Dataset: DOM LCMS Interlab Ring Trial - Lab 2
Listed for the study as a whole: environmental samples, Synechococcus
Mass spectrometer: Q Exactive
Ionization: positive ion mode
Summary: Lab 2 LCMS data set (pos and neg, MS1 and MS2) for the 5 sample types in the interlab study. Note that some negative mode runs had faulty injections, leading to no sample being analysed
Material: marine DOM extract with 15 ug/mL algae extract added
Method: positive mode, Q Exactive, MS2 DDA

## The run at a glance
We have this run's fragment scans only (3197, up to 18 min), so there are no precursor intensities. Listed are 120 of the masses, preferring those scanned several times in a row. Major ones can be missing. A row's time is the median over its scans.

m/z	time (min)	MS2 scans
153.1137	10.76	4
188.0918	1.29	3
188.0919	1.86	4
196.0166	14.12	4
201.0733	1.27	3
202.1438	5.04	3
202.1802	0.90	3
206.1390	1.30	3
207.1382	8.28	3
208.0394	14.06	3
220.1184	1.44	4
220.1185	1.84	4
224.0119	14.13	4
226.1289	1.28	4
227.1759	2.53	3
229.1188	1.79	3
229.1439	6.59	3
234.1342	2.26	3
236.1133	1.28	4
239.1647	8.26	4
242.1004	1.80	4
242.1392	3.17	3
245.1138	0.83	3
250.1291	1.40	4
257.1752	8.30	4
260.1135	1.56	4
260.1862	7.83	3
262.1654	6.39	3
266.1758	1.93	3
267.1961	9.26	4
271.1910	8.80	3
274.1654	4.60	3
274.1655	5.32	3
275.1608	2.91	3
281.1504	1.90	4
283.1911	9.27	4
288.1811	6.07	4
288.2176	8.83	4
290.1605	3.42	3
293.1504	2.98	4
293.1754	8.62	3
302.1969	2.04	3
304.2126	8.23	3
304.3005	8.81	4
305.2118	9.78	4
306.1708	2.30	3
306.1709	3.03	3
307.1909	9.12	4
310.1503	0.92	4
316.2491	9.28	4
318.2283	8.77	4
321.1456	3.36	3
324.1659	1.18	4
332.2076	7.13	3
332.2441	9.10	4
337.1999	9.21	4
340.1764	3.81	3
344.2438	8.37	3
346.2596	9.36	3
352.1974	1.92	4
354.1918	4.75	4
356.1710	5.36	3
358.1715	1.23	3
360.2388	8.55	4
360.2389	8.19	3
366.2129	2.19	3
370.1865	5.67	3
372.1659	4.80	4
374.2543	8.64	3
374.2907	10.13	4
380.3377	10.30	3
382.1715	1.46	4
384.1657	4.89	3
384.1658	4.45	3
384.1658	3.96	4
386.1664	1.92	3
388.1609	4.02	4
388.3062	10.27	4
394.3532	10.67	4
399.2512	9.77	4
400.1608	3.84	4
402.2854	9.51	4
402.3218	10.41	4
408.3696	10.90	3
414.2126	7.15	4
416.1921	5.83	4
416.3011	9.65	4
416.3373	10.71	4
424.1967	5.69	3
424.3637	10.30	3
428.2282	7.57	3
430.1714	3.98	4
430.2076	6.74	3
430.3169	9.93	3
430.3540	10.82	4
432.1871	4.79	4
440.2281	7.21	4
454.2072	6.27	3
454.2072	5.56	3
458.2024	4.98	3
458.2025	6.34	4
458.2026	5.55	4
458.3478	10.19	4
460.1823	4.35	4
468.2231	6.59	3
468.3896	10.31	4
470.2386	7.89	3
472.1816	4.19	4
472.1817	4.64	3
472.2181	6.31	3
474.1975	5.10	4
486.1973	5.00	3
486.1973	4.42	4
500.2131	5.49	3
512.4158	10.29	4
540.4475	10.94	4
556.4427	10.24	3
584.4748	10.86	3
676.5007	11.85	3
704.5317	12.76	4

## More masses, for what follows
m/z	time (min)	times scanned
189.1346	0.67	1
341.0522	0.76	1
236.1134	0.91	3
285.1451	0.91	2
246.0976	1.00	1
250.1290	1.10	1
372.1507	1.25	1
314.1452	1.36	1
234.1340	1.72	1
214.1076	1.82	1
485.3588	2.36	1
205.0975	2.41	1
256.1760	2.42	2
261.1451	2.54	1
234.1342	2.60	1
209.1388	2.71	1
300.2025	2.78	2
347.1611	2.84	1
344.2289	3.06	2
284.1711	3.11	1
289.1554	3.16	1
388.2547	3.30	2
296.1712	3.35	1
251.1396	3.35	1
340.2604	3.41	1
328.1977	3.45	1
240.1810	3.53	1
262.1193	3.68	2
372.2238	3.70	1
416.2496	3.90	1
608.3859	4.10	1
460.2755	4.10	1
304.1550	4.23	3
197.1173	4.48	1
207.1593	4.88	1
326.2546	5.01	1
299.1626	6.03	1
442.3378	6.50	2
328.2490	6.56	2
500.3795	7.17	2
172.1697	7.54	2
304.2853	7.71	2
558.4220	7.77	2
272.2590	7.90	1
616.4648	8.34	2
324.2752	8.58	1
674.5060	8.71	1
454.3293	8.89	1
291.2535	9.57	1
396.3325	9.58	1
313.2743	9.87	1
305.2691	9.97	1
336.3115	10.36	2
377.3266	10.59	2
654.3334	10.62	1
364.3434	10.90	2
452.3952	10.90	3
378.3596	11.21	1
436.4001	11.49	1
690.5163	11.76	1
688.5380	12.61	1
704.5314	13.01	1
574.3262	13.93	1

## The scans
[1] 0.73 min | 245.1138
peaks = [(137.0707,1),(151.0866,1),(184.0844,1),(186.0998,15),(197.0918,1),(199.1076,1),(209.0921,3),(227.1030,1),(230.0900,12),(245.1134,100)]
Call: [M+H]+ of C10H16N2O5, probably Palythine, COC1=C(NCC(=O)O)CC(O)(CO)CC1=N. Class: Carboxylic acids and derivatives.
Fragment ions: 137.0707 C7H9N2O+; 151.0866 C8H11N2O+; 197.0918 C9H13N2O3+; 199.1076 C9H15N2O3+; 209.0921 C10H13N2O3+; 227.1030 C10H15N2O4+; 230.0900 C9H14N2O5+•; 245.1134 C10H17N2O5+ precursor
Possible structures for C10H16N2O5 [M+H]+ (probability): Palythine, COC1=C(NCC(=O)O)CC(O)(CO)CC1=N: 79%; none of these: 21%

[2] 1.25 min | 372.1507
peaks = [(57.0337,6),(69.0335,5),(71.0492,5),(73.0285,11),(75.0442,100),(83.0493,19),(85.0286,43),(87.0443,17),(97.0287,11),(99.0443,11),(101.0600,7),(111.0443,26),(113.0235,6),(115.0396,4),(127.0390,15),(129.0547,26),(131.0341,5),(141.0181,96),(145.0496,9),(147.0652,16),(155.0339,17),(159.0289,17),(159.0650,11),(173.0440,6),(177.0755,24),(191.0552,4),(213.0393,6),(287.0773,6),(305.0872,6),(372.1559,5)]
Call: Tentatively COC1OC(C(=O)O)C(OC2OC(C)C(O)C(O)C2O)C(O)C1O or a related isomer (C13H22O11, [M+NH4]+). Class: Organooxygen compounds.
Fragment ions: 57.0337 C3H5O+; 69.0335 C4H5O+; 71.0492 C4H7O+; 73.0285 C3H5O2+; 75.0442 C3H7O2+; 83.0493 C5H7O+; 85.0286 C4H5O2+; 87.0443 C4H7O2+; 97.0287 C5H5O2+; 99.0443 C5H7O2+; 101.0600 C5H9O2+; 111.0443 C6H7O2+; 113.0235 C5H5O3+; 115.0396 C5H7O3+; 127.0390 C6H7O3+; 129.0547 C6H9O3+; 131.0341 C5H7O4+; 141.0181 C6H5O4+; 145.0496 C6H9O4+; 147.0652 C6H11O4+; 155.0339 C7H7O4+; 159.0289 C6H7O5+; 159.0650 C7H11O4+; 173.0440 C7H9O5+; 177.0755 C7H13O5+; 191.0552 C7H11O6+; 287.0773 C12H15O8+; 305.0872 C12H17O9+

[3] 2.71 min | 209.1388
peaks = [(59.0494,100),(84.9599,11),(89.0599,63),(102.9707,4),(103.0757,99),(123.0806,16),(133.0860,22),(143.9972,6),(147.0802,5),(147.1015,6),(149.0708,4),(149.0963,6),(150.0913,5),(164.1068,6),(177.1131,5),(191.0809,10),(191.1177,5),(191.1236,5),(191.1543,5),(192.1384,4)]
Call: [M+H]+ of C9H20O5, probably COCCOCCOCCOCCO. Class: Organooxygen compounds.
Fragment ions: 59.0494 C3H7O+; 89.0599 C4H9O2+; 103.0757 C5H11O2+ from *CCOCCOC; 133.0860 C6H13O3+; 147.1015 C7H15O3+ from *CCOCCOCCOC; 177.1131 C8H17O4+
Possible structures for C9H20O5 [M+H]+ (probability): COCCOCCOCCOCCO: 80%; none of these: 20%

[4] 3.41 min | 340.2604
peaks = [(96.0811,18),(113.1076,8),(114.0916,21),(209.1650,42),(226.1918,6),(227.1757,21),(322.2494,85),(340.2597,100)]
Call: [M+H]+ of C18H33N3O3, probably O=C1CCCCCNC(=O)CCCCCNC(=O)CCCCCN1. Class: Lactams.
Fragment ions: 96.0811 C6H10N+; 113.1076 C6H13N2+; 114.0916 C6H12NO+; 209.1650 C12H21N2O+; 226.1918 C12H24N3O+; 227.1757 C12H23N2O2+; 322.2494 C18H32N3O2+; 340.2597 C18H34N3O3+ precursor
Possible structures for C18H33N3O3 [M+H]+ (probability): O=C1CCCCCNC(=O)CCCCCNC(=O)CCCCCN1: 75%; none of these: 25%

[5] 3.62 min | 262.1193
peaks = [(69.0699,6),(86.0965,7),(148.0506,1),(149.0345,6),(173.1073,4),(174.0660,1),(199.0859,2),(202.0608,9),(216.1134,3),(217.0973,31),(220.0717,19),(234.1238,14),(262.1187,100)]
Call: Imazapyr, C13H15N3O3, [M+H]+, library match (level 2). SMILES CC(C)C1(C)N=C(c2ncccc2C(=O)O)NC1=O.
Fragment ions: 69.0699 C5H9+; 86.0965 C5H12N+; 148.0506 C7H6N3O+; 149.0345 C7H5N2O2+; 173.1073 C11H13N2+; 174.0660 C9H8N3O+; 199.0859 C12H11N2O+; 202.0608 C10H8N3O2+; 216.1134 C12H14N3O+; 217.0973 C12H13N2O2+; 220.0717 C10H10N3O3+; 234.1238 C12H16N3O2+; 262.1187 C13H16N3O3+ precursor

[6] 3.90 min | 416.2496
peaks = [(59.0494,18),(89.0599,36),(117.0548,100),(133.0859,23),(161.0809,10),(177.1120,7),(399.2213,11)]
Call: Tentatively COC(=O)COCCOCCOCCOCCOCCOCCOCCO or a related isomer (C17H34O10, [M+NH4]+). Class: Carboxylic acids and derivatives.
Fragment ions: 59.0494 C3H7O+; 89.0599 C4H9O2+; 117.0548 C5H9O3+; 133.0859 C6H13O3+; 161.0809 C7H13O4+; 177.1120 C8H17O4+; 399.2213 C17H35O10+
Possible structures for C17H34O10 [M+NH4]+ (probability): COC(=O)COCCOCCOCCOCCOCCOCCOCCO: 38%; none of these: 62%

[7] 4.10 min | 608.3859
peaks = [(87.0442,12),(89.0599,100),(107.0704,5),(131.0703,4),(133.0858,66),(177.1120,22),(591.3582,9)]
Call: Formula C26H54O14, ion [M+NH4]+. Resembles HO-PEG13-OH (O(CCOCCOCCOCCOCCOCCO)CCOCCOCCOCCOCCOCCOCCO) but not peak for peak; possibly an isomer.
Fragment ions: 87.0442 C4H7O2+; 89.0599 C4H9O2+; 133.0858 C6H13O3+; 177.1120 C8H17O4+

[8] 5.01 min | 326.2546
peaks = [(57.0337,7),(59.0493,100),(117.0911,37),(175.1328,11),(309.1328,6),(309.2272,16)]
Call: [M+NH4]+ of C15H32O6; probably PPG (5), CC(O)COC(C)COC(C)COC(C)COC(C)CO or a near isomer.
Fragment ions: 57.0337 C3H5O+; 59.0493 C3H7O+; 117.0911 C6H13O2+; 175.1328 C9H19O3+; 309.2272 C15H33O6+
Possible structures for C15H32O6 [M+NH4]+ (probability): PPG (5), CC(O)COC(C)COC(C)COC(C)COC(C)CO: 42%; OCCCOCCCOCCCOCCCOCCCO: 7%; CC(O)COC(C)COCC(C)OCC(C)OCC(C)O: 5%; CC(O)COCC(C)OC(C)COCC(C)OC(C)CO: 4%; none of these: 42%

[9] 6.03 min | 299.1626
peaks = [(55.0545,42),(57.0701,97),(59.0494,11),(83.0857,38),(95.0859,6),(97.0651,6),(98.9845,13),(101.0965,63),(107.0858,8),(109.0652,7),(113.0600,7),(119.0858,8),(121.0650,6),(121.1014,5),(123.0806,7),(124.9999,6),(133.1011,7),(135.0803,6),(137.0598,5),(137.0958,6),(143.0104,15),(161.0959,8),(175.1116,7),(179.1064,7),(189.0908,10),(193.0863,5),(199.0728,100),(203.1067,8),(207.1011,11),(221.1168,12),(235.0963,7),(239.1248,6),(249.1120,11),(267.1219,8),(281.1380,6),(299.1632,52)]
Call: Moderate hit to Bis(2-butoxyethyl) hydrogen phosphate, CCCCOCCOP(=O)(O)OCCOCCCC; C12H27O6P as [M+H]+. The formula is firmer than the structure.
Fragment ions: 55.0545 C4H7+; 57.0701 C4H9+; 59.0494 C3H7O+; 83.0857 C6H11+; 98.9845 H4O4P+; 101.0965 C6H13O+; 143.0104 C2H8O5P+; 199.0728 C6H16O5P+; 299.1632 C12H28O6P+ precursor

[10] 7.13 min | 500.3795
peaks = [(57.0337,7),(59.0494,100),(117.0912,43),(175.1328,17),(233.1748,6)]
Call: [M+NH4]+ of C24H50O9, probably PPG (8), CC(O)COC(C)COC(C)COC(C)COC(C)COC(C)COC(C)COC(C)CO. Class: Organooxygen compounds.
Fragment ions: 57.0337 C3H5O+; 59.0494 C3H7O+; 117.0912 C6H13O2+; 175.1328 C9H19O3+; 233.1748 C12H25O4+
Possible structures for C24H50O9 [M+NH4]+ (probability): PPG (8), CC(O)COC(C)COC(C)COC(C)COC(C)COC(C)COC(C)COC(C)CO: 72%; CC(O)COC(C)COC(C)COC(C)COCC(C)OCC(C)OCC(C)OCC(C)O: 6%; none of these: 22%

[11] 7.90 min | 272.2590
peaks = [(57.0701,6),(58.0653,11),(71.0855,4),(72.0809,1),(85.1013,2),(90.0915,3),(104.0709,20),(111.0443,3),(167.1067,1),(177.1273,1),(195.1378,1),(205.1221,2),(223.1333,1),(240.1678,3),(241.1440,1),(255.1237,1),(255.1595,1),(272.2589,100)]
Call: [M+H]+ of C16H33NO2; probably 2-(Dodecyldimethylammonio)acetate, CCCCCCCCCCCC[N+](C)(C)CC(=O)[O-] or a near isomer. Class: Carboxylic acids and derivatives.
Fragment ions: 57.0701 C4H9+; 58.0653 C3H8N+; 71.0855 C5H11+; 72.0809 C4H10N+; 85.1013 C6H13+; 90.0915 C4H12NO+; 104.0709 C4H10NO2+; 272.2589 C16H34NO2+ precursor

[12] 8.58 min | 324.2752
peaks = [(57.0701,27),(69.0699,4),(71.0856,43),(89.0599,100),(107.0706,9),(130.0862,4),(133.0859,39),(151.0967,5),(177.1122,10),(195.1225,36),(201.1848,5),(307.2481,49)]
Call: [M+NH4]+ of C16H34O5; best candidate, uncertain: CCCCCCCCOCCOCCOCCOCCO. Class: Organooxygen compounds.
Fragment ions: 57.0701 C4H9+; 69.0699 C5H9+; 71.0856 C5H11+; 89.0599 C4H9O2+; 107.0706 C4H11O3+; 133.0859 C6H13O3+; 151.0967 C6H15O4+; 177.1122 C8H17O4+; 195.1225 C8H19O5+; 307.2481 C16H35O5+
Possible structures for C16H34O5 [M+NH4]+ (probability): CCCCCCCCOCCOCCOCCOCCO: 64%; none of these: 36%

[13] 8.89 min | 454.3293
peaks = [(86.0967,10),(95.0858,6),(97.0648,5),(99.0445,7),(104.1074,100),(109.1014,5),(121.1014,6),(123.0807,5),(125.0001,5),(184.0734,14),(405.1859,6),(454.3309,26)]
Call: A weak lead: LPC O-14:0, C22H48NO6P, [M+H]+.
Fragment ions: 86.0967 C5H12N+; 95.0858 C7H11+; 97.0648 C6H9O+; 99.0445 C5H7O2+; 104.1074 C5H14NO+; 109.1014 C8H13+; 125.0001 C2H6O4P+; 184.0734 C5H15NO4P+; 454.3309 C22H49NO6P+ precursor

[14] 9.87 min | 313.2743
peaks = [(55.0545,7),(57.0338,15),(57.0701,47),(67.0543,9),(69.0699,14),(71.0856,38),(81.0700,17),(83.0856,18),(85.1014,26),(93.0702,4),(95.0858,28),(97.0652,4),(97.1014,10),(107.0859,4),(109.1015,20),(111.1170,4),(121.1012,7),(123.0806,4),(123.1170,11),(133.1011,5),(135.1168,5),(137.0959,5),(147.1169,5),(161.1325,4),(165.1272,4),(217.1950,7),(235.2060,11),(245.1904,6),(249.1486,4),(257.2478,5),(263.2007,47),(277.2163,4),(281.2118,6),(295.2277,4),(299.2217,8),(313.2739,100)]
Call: A weak lead: MG 16:0, C19H38O4, [M+H-H2O]+.
Fragment ions: 55.0545 C4H7+; 57.0338 C3H5O+; 57.0701 C4H9+; 67.0543 C5H7+; 69.0699 C5H9+; 71.0856 C5H11+; 81.0700 C6H9+; 83.0856 C6H11+; 85.1014 C6H13+; 93.0702 C7H9+; 95.0858 C7H11+; 97.0652 C6H9O+; 97.1014 C7H13+; 107.0859 C8H11+; 109.1015 C8H13+; 111.1170 C8H15+; 123.1170 C9H15+; 133.1011 C10H13+; 135.1168 C10H15+; 137.0959 C9H13O+; 147.1169 C11H15+; 161.1325 C12H17+; 165.1272 C11H17O+; 217.1950 C16H25+; 235.2060 C16H27O+; 257.2478 C16H33O2+; 313.2739 C19H37O3+ precursor

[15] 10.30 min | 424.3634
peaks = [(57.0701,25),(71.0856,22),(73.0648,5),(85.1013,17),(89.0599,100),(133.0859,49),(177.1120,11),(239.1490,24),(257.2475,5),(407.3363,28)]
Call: [M+NH4]+ of C22H46O6; probably Laureth-5, CCCCCCCCCCCCOCCOCCOCCOCCOCCO or a near isomer.
Fragment ions: 57.0701 C4H9+; 71.0856 C5H11+; 73.0648 C4H9O+; 85.1013 C6H13+; 239.1490 C10H23O6+; 407.3363 C22H47O6+

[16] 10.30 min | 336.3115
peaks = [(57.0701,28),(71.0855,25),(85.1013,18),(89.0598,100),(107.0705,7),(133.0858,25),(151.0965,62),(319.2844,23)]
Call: [M+NH4]+ of C18H38O4; probably Triethylene Glycol Monododecyl Ether, CCCCCCCCCCCCOCCOCCOCCO or a near isomer. Class: Organooxygen compounds.
Fragment ions: 57.0701 C4H9+; 71.0855 C5H11+; 85.1013 C6H13+; 107.0705 C4H11O3+; 151.0965 C6H15O4+; 319.2844 C18H39O4+

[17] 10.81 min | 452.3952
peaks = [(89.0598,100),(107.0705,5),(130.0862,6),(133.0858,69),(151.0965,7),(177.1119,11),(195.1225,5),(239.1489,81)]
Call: [M+NH4]+ of C24H50O6; probably CCCCCCCCCCCCCCOCCOCCOCCOCCOCCO or a near isomer. Class: Organooxygen compounds.
Fragment ions: 107.0705 C4H11O3+; 151.0965 C6H15O4+; 195.1225 C8H19O5+; 239.1489 C10H23O6+

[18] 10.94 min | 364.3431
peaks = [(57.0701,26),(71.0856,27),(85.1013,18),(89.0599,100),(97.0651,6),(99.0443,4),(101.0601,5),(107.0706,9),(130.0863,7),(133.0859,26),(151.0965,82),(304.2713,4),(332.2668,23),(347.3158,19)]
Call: Tentatively 2-[2-(2-tetradecoxyethoxy)ethoxy]ethanol, CCCCCCCCCCCCCCOCCOCCOCCO or a related isomer (C20H42O4, [M+NH4]+). Class: Organooxygen compounds.
Fragment ions: 57.0701 C4H9+; 71.0856 C5H11+; 85.1013 C6H13+; 97.0651 C6H9O+; 99.0443 C5H7O2+; 101.0601 C5H9O2+; 107.0706 C4H11O3+; 151.0965 C6H15O4+; 347.3158 C20H43O4+

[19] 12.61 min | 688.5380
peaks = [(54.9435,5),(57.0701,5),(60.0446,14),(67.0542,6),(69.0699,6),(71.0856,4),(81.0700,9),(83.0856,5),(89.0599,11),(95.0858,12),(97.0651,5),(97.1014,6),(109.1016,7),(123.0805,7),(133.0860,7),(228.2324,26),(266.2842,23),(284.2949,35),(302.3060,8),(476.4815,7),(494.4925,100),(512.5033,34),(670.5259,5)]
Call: [M+H]+ of C38H73NO9; probably alpha-glucuronyl ceramide, CCCCCCCCCCCCCCCC(O)C(COC1OC(C(=O)O)C(O)C(O)C1O)NC(=O)CCCCCCCCCCCCC or a near isomer.
Fragment ions: 57.0701 C4H9+; 60.0446 C2H6NO+; 67.0542 C5H7+; 69.0699 C5H9+; 71.0856 C5H11+; 81.0700 C6H9+; 83.0856 C6H11+; 95.0858 C7H11+; 97.0651 C6H9O+; 97.1014 C7H13+; 109.1016 C8H13+; 228.2324 C14H30NO+; 266.2842 C18H36N+; 284.2949 C18H38NO+; 302.3060 C18H40NO2+; 476.4815 C32H62NO+; 494.4925 C32H64NO2+; 512.5033 C32H66NO3+; 670.5259 C38H72NO8+

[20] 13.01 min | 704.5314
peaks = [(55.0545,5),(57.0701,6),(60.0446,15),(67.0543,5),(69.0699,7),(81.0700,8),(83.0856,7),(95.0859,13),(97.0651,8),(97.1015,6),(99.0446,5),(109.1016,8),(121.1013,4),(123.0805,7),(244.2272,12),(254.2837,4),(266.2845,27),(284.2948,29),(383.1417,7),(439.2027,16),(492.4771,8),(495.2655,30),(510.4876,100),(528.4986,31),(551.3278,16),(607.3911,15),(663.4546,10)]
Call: Tentatively Alpha-Galactouronosylceramide II, CCCCCCCCCCCCCCCC(O)C(COC1OC(C(=O)O)C(O)C(O)C1O)NC(=O)C(O)CCCCCCCCCCCC or a related isomer (C38H73NO10, [M+H]+).
Fragment ions: 55.0545 C4H7+; 57.0701 C4H9+; 60.0446 C2H6NO+; 67.0543 C5H7+; 69.0699 C5H9+; 81.0700 C6H9+; 83.0856 C6H11+; 95.0859 C7H11+; 97.0651 C6H9O+; 97.1015 C7H13+; 99.0446 C5H7O2+; 109.1016 C8H13+; 244.2272 C14H30NO2+; 254.2837 C17H36N+; 266.2845 C18H36N+; 284.2948 C18H38NO+; 492.4771 C32H62NO2+; 510.4876 C32H64NO3+; 528.4986 C32H66NO4+

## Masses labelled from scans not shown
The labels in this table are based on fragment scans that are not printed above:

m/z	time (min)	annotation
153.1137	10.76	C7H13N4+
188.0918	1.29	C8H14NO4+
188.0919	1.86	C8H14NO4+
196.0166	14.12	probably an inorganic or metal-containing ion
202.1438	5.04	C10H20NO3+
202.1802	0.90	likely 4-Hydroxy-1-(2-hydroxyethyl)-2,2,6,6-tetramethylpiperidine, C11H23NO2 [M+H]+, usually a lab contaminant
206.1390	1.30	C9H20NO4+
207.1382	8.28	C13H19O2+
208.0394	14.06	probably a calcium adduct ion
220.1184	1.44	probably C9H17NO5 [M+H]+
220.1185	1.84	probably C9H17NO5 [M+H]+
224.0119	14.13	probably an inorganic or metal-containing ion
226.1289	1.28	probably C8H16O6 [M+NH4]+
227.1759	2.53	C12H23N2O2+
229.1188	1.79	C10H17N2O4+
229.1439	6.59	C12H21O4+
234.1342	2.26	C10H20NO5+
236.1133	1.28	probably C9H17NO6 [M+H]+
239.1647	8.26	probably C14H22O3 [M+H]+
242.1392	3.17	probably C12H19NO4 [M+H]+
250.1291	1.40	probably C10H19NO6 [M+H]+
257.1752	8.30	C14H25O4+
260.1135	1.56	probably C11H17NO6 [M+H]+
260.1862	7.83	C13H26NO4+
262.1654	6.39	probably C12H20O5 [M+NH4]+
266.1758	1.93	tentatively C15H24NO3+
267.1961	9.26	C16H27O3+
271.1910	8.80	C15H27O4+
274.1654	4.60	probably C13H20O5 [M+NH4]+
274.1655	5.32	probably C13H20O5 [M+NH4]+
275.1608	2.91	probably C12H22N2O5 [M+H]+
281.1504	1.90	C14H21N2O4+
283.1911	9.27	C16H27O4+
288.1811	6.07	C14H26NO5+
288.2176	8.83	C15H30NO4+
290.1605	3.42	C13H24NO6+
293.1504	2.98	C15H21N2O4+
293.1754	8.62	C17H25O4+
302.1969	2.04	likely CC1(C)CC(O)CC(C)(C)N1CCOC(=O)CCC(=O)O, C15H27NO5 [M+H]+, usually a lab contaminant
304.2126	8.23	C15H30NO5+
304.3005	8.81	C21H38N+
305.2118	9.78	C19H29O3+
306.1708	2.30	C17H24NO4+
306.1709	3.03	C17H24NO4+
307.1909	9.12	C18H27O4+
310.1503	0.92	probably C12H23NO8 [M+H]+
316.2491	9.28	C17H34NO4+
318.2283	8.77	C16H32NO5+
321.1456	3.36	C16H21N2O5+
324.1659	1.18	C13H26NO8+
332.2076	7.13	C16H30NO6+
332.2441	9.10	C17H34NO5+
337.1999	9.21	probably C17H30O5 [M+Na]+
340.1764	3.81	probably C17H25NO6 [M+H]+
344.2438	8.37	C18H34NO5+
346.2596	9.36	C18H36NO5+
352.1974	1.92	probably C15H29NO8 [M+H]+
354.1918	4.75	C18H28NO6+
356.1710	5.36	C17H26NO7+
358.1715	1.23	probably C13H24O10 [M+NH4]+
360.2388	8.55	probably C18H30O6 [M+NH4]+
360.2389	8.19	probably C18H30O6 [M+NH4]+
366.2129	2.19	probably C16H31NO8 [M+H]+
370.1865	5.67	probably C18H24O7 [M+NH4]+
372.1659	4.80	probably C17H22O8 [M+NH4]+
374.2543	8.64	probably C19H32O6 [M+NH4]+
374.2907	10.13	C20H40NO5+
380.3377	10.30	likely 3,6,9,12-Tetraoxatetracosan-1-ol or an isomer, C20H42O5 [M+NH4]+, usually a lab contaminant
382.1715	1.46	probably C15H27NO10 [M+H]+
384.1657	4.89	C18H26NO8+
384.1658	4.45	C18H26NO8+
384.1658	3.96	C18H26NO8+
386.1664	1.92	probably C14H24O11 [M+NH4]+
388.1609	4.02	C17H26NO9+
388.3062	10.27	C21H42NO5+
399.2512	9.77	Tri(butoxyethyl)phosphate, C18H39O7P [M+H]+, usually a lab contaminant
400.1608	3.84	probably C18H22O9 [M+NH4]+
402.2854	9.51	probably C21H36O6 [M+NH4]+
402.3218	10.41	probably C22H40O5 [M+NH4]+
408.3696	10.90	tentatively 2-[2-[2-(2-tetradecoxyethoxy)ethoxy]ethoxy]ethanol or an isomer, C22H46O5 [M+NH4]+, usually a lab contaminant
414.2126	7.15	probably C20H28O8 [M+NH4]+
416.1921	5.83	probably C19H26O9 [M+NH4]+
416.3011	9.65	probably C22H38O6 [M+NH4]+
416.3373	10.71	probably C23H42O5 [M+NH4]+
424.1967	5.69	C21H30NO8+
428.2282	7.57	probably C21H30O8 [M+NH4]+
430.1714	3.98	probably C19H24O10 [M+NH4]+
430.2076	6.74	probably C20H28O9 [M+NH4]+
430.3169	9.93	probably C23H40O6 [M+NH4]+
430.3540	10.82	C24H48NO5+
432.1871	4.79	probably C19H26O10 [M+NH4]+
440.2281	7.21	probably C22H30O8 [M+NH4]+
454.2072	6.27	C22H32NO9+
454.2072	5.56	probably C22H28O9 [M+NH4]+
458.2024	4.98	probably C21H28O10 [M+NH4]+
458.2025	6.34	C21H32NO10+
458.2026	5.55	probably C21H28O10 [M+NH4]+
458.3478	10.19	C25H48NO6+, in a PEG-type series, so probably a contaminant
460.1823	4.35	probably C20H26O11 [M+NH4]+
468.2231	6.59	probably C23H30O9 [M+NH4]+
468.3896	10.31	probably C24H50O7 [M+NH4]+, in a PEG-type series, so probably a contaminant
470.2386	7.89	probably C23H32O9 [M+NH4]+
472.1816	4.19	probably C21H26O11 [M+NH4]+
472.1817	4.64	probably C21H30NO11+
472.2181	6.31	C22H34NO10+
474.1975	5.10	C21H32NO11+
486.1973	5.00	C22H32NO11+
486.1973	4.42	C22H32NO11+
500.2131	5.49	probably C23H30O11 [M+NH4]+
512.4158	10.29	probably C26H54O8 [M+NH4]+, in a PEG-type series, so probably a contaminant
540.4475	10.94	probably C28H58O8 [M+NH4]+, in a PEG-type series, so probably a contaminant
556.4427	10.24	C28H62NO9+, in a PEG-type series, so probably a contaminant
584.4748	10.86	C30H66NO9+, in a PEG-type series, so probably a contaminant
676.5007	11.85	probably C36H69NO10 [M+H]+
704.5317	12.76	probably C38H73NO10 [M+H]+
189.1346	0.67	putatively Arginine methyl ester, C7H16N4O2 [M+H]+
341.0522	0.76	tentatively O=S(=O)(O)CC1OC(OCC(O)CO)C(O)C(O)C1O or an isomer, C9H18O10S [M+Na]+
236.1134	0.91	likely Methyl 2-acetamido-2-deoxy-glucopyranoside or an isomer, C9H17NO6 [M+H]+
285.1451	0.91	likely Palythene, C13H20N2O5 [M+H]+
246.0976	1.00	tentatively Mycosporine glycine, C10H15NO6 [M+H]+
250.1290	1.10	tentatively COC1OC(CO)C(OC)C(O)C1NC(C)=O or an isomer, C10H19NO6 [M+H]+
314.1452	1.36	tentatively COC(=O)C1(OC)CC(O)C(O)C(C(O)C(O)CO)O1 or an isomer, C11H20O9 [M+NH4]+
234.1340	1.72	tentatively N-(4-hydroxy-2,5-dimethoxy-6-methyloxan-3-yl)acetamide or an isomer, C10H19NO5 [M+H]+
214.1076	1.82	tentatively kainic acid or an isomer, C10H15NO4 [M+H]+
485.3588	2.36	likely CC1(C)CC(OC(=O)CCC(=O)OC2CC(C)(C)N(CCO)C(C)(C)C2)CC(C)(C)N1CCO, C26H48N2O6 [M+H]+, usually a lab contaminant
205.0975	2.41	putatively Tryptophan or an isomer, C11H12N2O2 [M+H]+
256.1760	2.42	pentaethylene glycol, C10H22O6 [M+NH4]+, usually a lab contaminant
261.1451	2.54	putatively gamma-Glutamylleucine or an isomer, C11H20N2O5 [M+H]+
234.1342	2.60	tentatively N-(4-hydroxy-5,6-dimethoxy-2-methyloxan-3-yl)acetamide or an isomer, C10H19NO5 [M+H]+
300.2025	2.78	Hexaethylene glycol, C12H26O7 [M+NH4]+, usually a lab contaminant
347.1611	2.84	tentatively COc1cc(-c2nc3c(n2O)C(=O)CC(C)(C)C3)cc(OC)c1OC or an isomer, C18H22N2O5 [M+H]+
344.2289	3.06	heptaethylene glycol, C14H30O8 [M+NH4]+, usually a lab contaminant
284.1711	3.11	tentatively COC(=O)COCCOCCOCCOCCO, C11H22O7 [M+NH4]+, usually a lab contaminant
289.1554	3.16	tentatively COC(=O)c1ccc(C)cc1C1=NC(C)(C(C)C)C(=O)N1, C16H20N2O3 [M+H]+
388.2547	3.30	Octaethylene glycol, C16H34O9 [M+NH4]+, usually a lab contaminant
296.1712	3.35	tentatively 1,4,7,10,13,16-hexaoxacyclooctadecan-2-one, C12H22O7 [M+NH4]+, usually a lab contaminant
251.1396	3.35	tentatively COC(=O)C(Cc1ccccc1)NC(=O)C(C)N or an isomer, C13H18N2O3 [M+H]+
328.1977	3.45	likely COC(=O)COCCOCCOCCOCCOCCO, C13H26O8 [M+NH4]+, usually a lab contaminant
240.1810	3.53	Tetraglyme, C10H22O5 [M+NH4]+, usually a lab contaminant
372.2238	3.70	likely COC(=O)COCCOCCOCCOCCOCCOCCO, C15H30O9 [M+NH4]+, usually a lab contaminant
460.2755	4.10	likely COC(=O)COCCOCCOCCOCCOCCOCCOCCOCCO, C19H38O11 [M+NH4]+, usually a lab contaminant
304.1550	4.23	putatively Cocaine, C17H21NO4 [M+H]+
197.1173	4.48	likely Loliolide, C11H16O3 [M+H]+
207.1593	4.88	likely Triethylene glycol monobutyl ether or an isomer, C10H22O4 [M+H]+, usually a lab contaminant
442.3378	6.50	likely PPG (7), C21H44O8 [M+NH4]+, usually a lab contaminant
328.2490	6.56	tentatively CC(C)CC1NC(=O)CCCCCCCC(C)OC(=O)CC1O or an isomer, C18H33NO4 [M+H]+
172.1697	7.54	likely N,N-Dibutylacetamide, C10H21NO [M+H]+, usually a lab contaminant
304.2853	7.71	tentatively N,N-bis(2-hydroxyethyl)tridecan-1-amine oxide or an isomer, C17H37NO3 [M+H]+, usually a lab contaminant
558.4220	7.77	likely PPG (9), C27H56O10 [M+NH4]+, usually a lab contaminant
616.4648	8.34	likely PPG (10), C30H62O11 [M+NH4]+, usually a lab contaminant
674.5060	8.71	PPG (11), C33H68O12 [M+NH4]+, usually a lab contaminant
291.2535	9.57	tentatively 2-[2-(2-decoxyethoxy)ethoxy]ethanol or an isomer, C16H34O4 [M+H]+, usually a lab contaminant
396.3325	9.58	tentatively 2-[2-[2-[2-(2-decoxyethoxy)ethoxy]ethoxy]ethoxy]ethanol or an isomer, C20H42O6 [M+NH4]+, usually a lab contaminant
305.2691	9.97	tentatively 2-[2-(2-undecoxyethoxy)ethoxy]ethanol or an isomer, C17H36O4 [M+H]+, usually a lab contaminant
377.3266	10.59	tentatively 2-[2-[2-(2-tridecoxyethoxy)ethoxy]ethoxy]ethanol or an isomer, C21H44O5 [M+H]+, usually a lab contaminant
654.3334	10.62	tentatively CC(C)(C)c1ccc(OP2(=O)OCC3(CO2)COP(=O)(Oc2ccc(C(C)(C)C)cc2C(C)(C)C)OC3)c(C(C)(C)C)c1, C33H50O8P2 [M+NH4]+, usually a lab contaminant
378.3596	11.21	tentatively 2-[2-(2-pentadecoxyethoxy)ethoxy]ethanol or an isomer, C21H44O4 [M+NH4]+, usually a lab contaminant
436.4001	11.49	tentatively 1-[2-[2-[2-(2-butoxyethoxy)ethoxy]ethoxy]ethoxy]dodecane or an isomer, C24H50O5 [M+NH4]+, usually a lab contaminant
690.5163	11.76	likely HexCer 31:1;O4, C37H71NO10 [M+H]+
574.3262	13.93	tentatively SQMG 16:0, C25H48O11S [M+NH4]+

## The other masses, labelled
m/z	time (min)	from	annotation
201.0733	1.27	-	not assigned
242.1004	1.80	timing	probably [M+Na]+ of the molecule that gives 220.1185 (C9H17NO5)
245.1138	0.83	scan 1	likely Palythine, C10H16N2O5 [M+H]+
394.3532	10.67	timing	probably [M+NH4]+ of the molecule that gives 377.3266 (C21H44O5), usually a lab contaminant
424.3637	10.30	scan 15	likely Laureth-5 or an isomer, C22H46O6 [M+NH4]+, usually a lab contaminant
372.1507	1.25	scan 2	tentatively COC1OC(C(=O)O)C(OC2OC(C)C(O)C(O)C2O)C(O)C1O or an isomer, C13H22O11 [M+NH4]+
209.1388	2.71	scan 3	likely COCCOCCOCCOCCO, C9H20O5 [M+H]+, usually a lab contaminant
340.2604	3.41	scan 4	likely O=C1CCCCCNC(=O)CCCCCNC(=O)CCCCCN1, C18H33N3O3 [M+H]+, usually a lab contaminant
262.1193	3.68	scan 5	putatively Imazapyr, C13H15N3O3 [M+H]+
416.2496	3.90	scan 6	tentatively COC(=O)COCCOCCOCCOCCOCCOCCOCCO or an isomer, C17H34O10 [M+NH4]+, usually a lab contaminant
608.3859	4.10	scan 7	tentatively HO-PEG13-OH or an isomer, C26H54O14 [M+NH4]+, usually a lab contaminant
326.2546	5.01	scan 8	likely PPG (5) or an isomer, C15H32O6 [M+NH4]+, usually a lab contaminant
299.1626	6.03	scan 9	tentatively Bis(2-butoxyethyl) hydrogen phosphate or an isomer, C12H27O6P [M+H]+, usually a lab contaminant
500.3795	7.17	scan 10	likely PPG (8), C24H50O9 [M+NH4]+, usually a lab contaminant
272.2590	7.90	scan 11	likely 2-(Dodecyldimethylammonio)acetate or an isomer, C16H33NO2 [M+H]+, usually a lab contaminant
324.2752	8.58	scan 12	tentatively CCCCCCCCOCCOCCOCCOCCO, C16H34O5 [M+NH4]+, usually a lab contaminant
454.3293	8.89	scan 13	tentatively LPC O-14:0, C22H48NO6P [M+H]+
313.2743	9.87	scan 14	tentatively MG 16:0, C19H38O4 [M+H-H2O]+
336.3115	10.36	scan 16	likely Triethylene Glycol Monododecyl Ether or an isomer, C18H38O4 [M+NH4]+, usually a lab contaminant
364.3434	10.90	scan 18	tentatively 2-[2-(2-tetradecoxyethoxy)ethoxy]ethanol or an isomer, C20H42O4 [M+NH4]+, usually a lab contaminant
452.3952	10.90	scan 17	likely CCCCCCCCCCCCCCOCCOCCOCCOCCOCCO or an isomer, C24H50O6 [M+NH4]+, usually a lab contaminant
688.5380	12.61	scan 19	likely alpha-glucuronyl ceramide or an isomer, C38H73NO9 [M+H]+
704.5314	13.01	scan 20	tentatively Alpha-Galactouronosylceramide II or an isomer, C38H73NO10 [M+H]+

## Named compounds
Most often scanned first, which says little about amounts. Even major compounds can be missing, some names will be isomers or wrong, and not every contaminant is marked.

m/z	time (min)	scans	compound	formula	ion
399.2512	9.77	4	Tri(butoxyethyl)phosphate, usually a lab contaminant	C18H39O7P	[M+H]+
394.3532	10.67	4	tentatively 2-[2-[2-(2-tridecoxyethoxy)ethoxy]ethoxy]ethanol or an isomer, usually a lab contaminant	C21H44O5	probably [M+NH4]+
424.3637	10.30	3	likely Laureth-5 or an isomer, usually a lab contaminant	C22H46O6	[M+NH4]+
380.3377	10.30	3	likely 3,6,9,12-Tetraoxatetracosan-1-ol or an isomer, usually a lab contaminant	C20H42O5	[M+NH4]+
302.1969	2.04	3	likely CC1(C)CC(O)CC(C)(C)N1CCOC(=O)CCC(=O)O, usually a lab contaminant	C15H27NO5	[M+H]+
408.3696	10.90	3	tentatively 2-[2-[2-(2-tetradecoxyethoxy)ethoxy]ethoxy]ethanol or an isomer, usually a lab contaminant	C22H46O5	[M+NH4]+
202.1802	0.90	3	likely 4-Hydroxy-1-(2-hydroxyethyl)-2,2,6,6-tetramethylpiperidine, usually a lab contaminant	C11H23NO2	[M+H]+
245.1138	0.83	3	likely Palythine	C10H16N2O5	[M+H]+
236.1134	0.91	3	likely Methyl 2-acetamido-2-deoxy-glucopyranoside or an isomer	C9H17NO6	[M+H]+
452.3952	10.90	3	likely CCCCCCCCCCCCCCOCCOCCOCCOCCOCCO or an isomer, usually a lab contaminant	C24H50O6	[M+NH4]+
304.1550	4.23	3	putatively Cocaine	C17H21NO4	[M+H]+
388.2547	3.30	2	Octaethylene glycol, usually a lab contaminant	C16H34O9	[M+NH4]+
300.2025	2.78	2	Hexaethylene glycol, usually a lab contaminant	C12H26O7	[M+NH4]+
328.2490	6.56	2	tentatively CC(C)CC1NC(=O)CCCCCCCC(C)OC(=O)CC1O or an isomer	C18H33NO4	[M+H]+
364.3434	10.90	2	tentatively 2-[2-(2-tetradecoxyethoxy)ethoxy]ethanol or an isomer, usually a lab contaminant	C20H42O4	[M+NH4]+
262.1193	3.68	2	putatively Imazapyr	C13H15N3O3	[M+H]+
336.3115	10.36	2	likely Triethylene Glycol Monododecyl Ether or an isomer, usually a lab contaminant	C18H38O4	[M+NH4]+
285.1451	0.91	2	likely Palythene	C13H20N2O5	[M+H]+
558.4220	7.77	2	likely PPG (9), usually a lab contaminant	C27H56O10	[M+NH4]+
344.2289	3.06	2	heptaethylene glycol, usually a lab contaminant	C14H30O8	[M+NH4]+
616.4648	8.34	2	likely PPG (10), usually a lab contaminant	C30H62O11	[M+NH4]+
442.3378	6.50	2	likely PPG (7), usually a lab contaminant	C21H44O8	[M+NH4]+
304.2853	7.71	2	tentatively N,N-bis(2-hydroxyethyl)tridecan-1-amine oxide or an isomer, usually a lab contaminant	C17H37NO3	[M+H]+
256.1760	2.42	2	pentaethylene glycol, usually a lab contaminant	C10H22O6	[M+NH4]+
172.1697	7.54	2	likely N,N-Dibutylacetamide, usually a lab contaminant	C10H21NO	[M+H]+
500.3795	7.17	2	likely PPG (8), usually a lab contaminant	C24H50O9	[M+NH4]+
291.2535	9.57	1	tentatively 2-[2-(2-decoxyethoxy)ethoxy]ethanol or an isomer, usually a lab contaminant	C16H34O4	[M+H]+
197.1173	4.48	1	likely Loliolide	C11H16O3	[M+H]+
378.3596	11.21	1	tentatively 2-[2-(2-pentadecoxyethoxy)ethoxy]ethanol or an isomer, usually a lab contaminant	C21H44O4	[M+NH4]+
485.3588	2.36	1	likely CC1(C)CC(OC(=O)CCC(=O)OC2CC(C)(C)N(CCO)C(C)(C)C2)CC(C)(C)N1CCO, usually a lab contaminant	C26H48N2O6	[M+H]+
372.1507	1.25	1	tentatively COC1OC(C(=O)O)C(OC2OC(C)C(O)C(O)C2O)C(O)C1O or an isomer	C13H22O11	[M+NH4]+
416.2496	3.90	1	tentatively COC(=O)COCCOCCOCCOCCOCCOCCOCCO or an isomer, usually a lab contaminant	C17H34O10	[M+NH4]+
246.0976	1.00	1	tentatively Mycosporine glycine	C10H15NO6	[M+H]+
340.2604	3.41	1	likely O=C1CCCCCNC(=O)CCCCCNC(=O)CCCCCN1, usually a lab contaminant	C18H33N3O3	[M+H]+
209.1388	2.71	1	likely COCCOCCOCCOCCO, usually a lab contaminant	C9H20O5	[M+H]+
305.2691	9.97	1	tentatively 2-[2-(2-undecoxyethoxy)ethoxy]ethanol or an isomer, usually a lab contaminant	C17H36O4	[M+H]+
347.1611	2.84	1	tentatively COc1cc(-c2nc3c(n2O)C(=O)CC(C)(C)C3)cc(OC)c1OC or an isomer	C18H22N2O5	[M+H]+
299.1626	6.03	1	tentatively Bis(2-butoxyethyl) hydrogen phosphate or an isomer, usually a lab contaminant	C12H27O6P	[M+H]+
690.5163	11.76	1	likely HexCer 31:1;O4	C37H71NO10	[M+H]+
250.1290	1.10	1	tentatively COC1OC(CO)C(OC)C(O)C1NC(C)=O or an isomer	C10H19NO6	[M+H]+
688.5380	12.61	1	likely alpha-glucuronyl ceramide or an isomer	C38H73NO9	[M+H]+
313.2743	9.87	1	tentatively MG 16:0	C19H38O4	[M+H-H2O]+
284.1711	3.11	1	tentatively COC(=O)COCCOCCOCCOCCO, usually a lab contaminant	C11H22O7	[M+NH4]+
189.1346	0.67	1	putatively Arginine methyl ester	C7H16N4O2	[M+H]+
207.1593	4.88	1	likely Triethylene glycol monobutyl ether or an isomer, usually a lab contaminant	C10H22O4	[M+H]+
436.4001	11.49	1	tentatively 1-[2-[2-[2-(2-butoxyethoxy)ethoxy]ethoxy]ethoxy]dodecane or an isomer, usually a lab contaminant	C24H50O5	[M+NH4]+
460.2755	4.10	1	likely COC(=O)COCCOCCOCCOCCOCCOCCOCCOCCO, usually a lab contaminant	C19H38O11	[M+NH4]+
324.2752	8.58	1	tentatively CCCCCCCCOCCOCCOCCOCCO, usually a lab contaminant	C16H34O5	[M+NH4]+
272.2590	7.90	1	likely 2-(Dodecyldimethylammonio)acetate or an isomer, usually a lab contaminant	C16H33NO2	[M+H]+
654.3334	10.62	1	tentatively CC(C)(C)c1ccc(OP2(=O)OCC3(CO2)COP(=O)(Oc2ccc(C(C)(C)C)cc2C(C)(C)C)OC3)c(C(C)(C)C)c1, usually a lab contaminant	C33H50O8P2	[M+NH4]+
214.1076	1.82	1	tentatively kainic acid or an isomer	C10H15NO4	[M+H]+
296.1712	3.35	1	tentatively 1,4,7,10,13,16-hexaoxacyclooctadecan-2-one, usually a lab contaminant	C12H22O7	[M+NH4]+
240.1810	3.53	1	Tetraglyme, usually a lab contaminant	C10H22O5	[M+NH4]+
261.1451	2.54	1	putatively gamma-Glutamylleucine or an isomer	C11H20N2O5	[M+H]+
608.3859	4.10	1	tentatively HO-PEG13-OH or an isomer, usually a lab contaminant	C26H54O14	[M+NH4]+
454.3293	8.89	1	tentatively LPC O-14:0	C22H48NO6P	[M+H]+
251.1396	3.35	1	tentatively COC(=O)C(Cc1ccccc1)NC(=O)C(C)N or an isomer	C13H18N2O3	[M+H]+
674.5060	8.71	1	PPG (11), usually a lab contaminant	C33H68O12	[M+NH4]+
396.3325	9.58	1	tentatively 2-[2-[2-[2-(2-decoxyethoxy)ethoxy]ethoxy]ethoxy]ethanol or an isomer, usually a lab contaminant	C20H42O6	[M+NH4]+
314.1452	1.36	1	tentatively COC(=O)C1(OC)CC(O)C(O)C(C(O)C(O)CO)O1 or an isomer	C11H20O9	[M+NH4]+
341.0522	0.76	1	tentatively O=S(=O)(O)CC1OC(OCC(O)CO)C(O)C(O)C1O or an isomer	C9H18O10S	[M+Na]+
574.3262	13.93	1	tentatively SQMG 16:0	C25H48O11S	[M+NH4]+
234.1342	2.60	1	tentatively N-(4-hydroxy-5,6-dimethoxy-2-methyloxan-3-yl)acetamide or an isomer	C10H19NO5	[M+H]+
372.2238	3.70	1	likely COC(=O)COCCOCCOCCOCCOCCOCCO, usually a lab contaminant	C15H30O9	[M+NH4]+
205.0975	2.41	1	putatively Tryptophan or an isomer	C11H12N2O2	[M+H]+
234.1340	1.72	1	tentatively N-(4-hydroxy-2,5-dimethoxy-6-methyloxan-3-yl)acetamide or an isomer	C10H19NO5	[M+H]+
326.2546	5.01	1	likely PPG (5) or an isomer, usually a lab contaminant	C15H32O6	[M+NH4]+
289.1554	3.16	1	tentatively COC(=O)c1ccc(C)cc1C1=NC(C)(C(C)C)C(=O)N1	C16H20N2O3	[M+H]+
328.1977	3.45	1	likely COC(=O)COCCOCCOCCOCCOCCO, usually a lab contaminant	C13H26O8	[M+NH4]+
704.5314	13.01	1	tentatively Alpha-Galactouronosylceramide II or an isomer	C38H73NO10	[M+H]+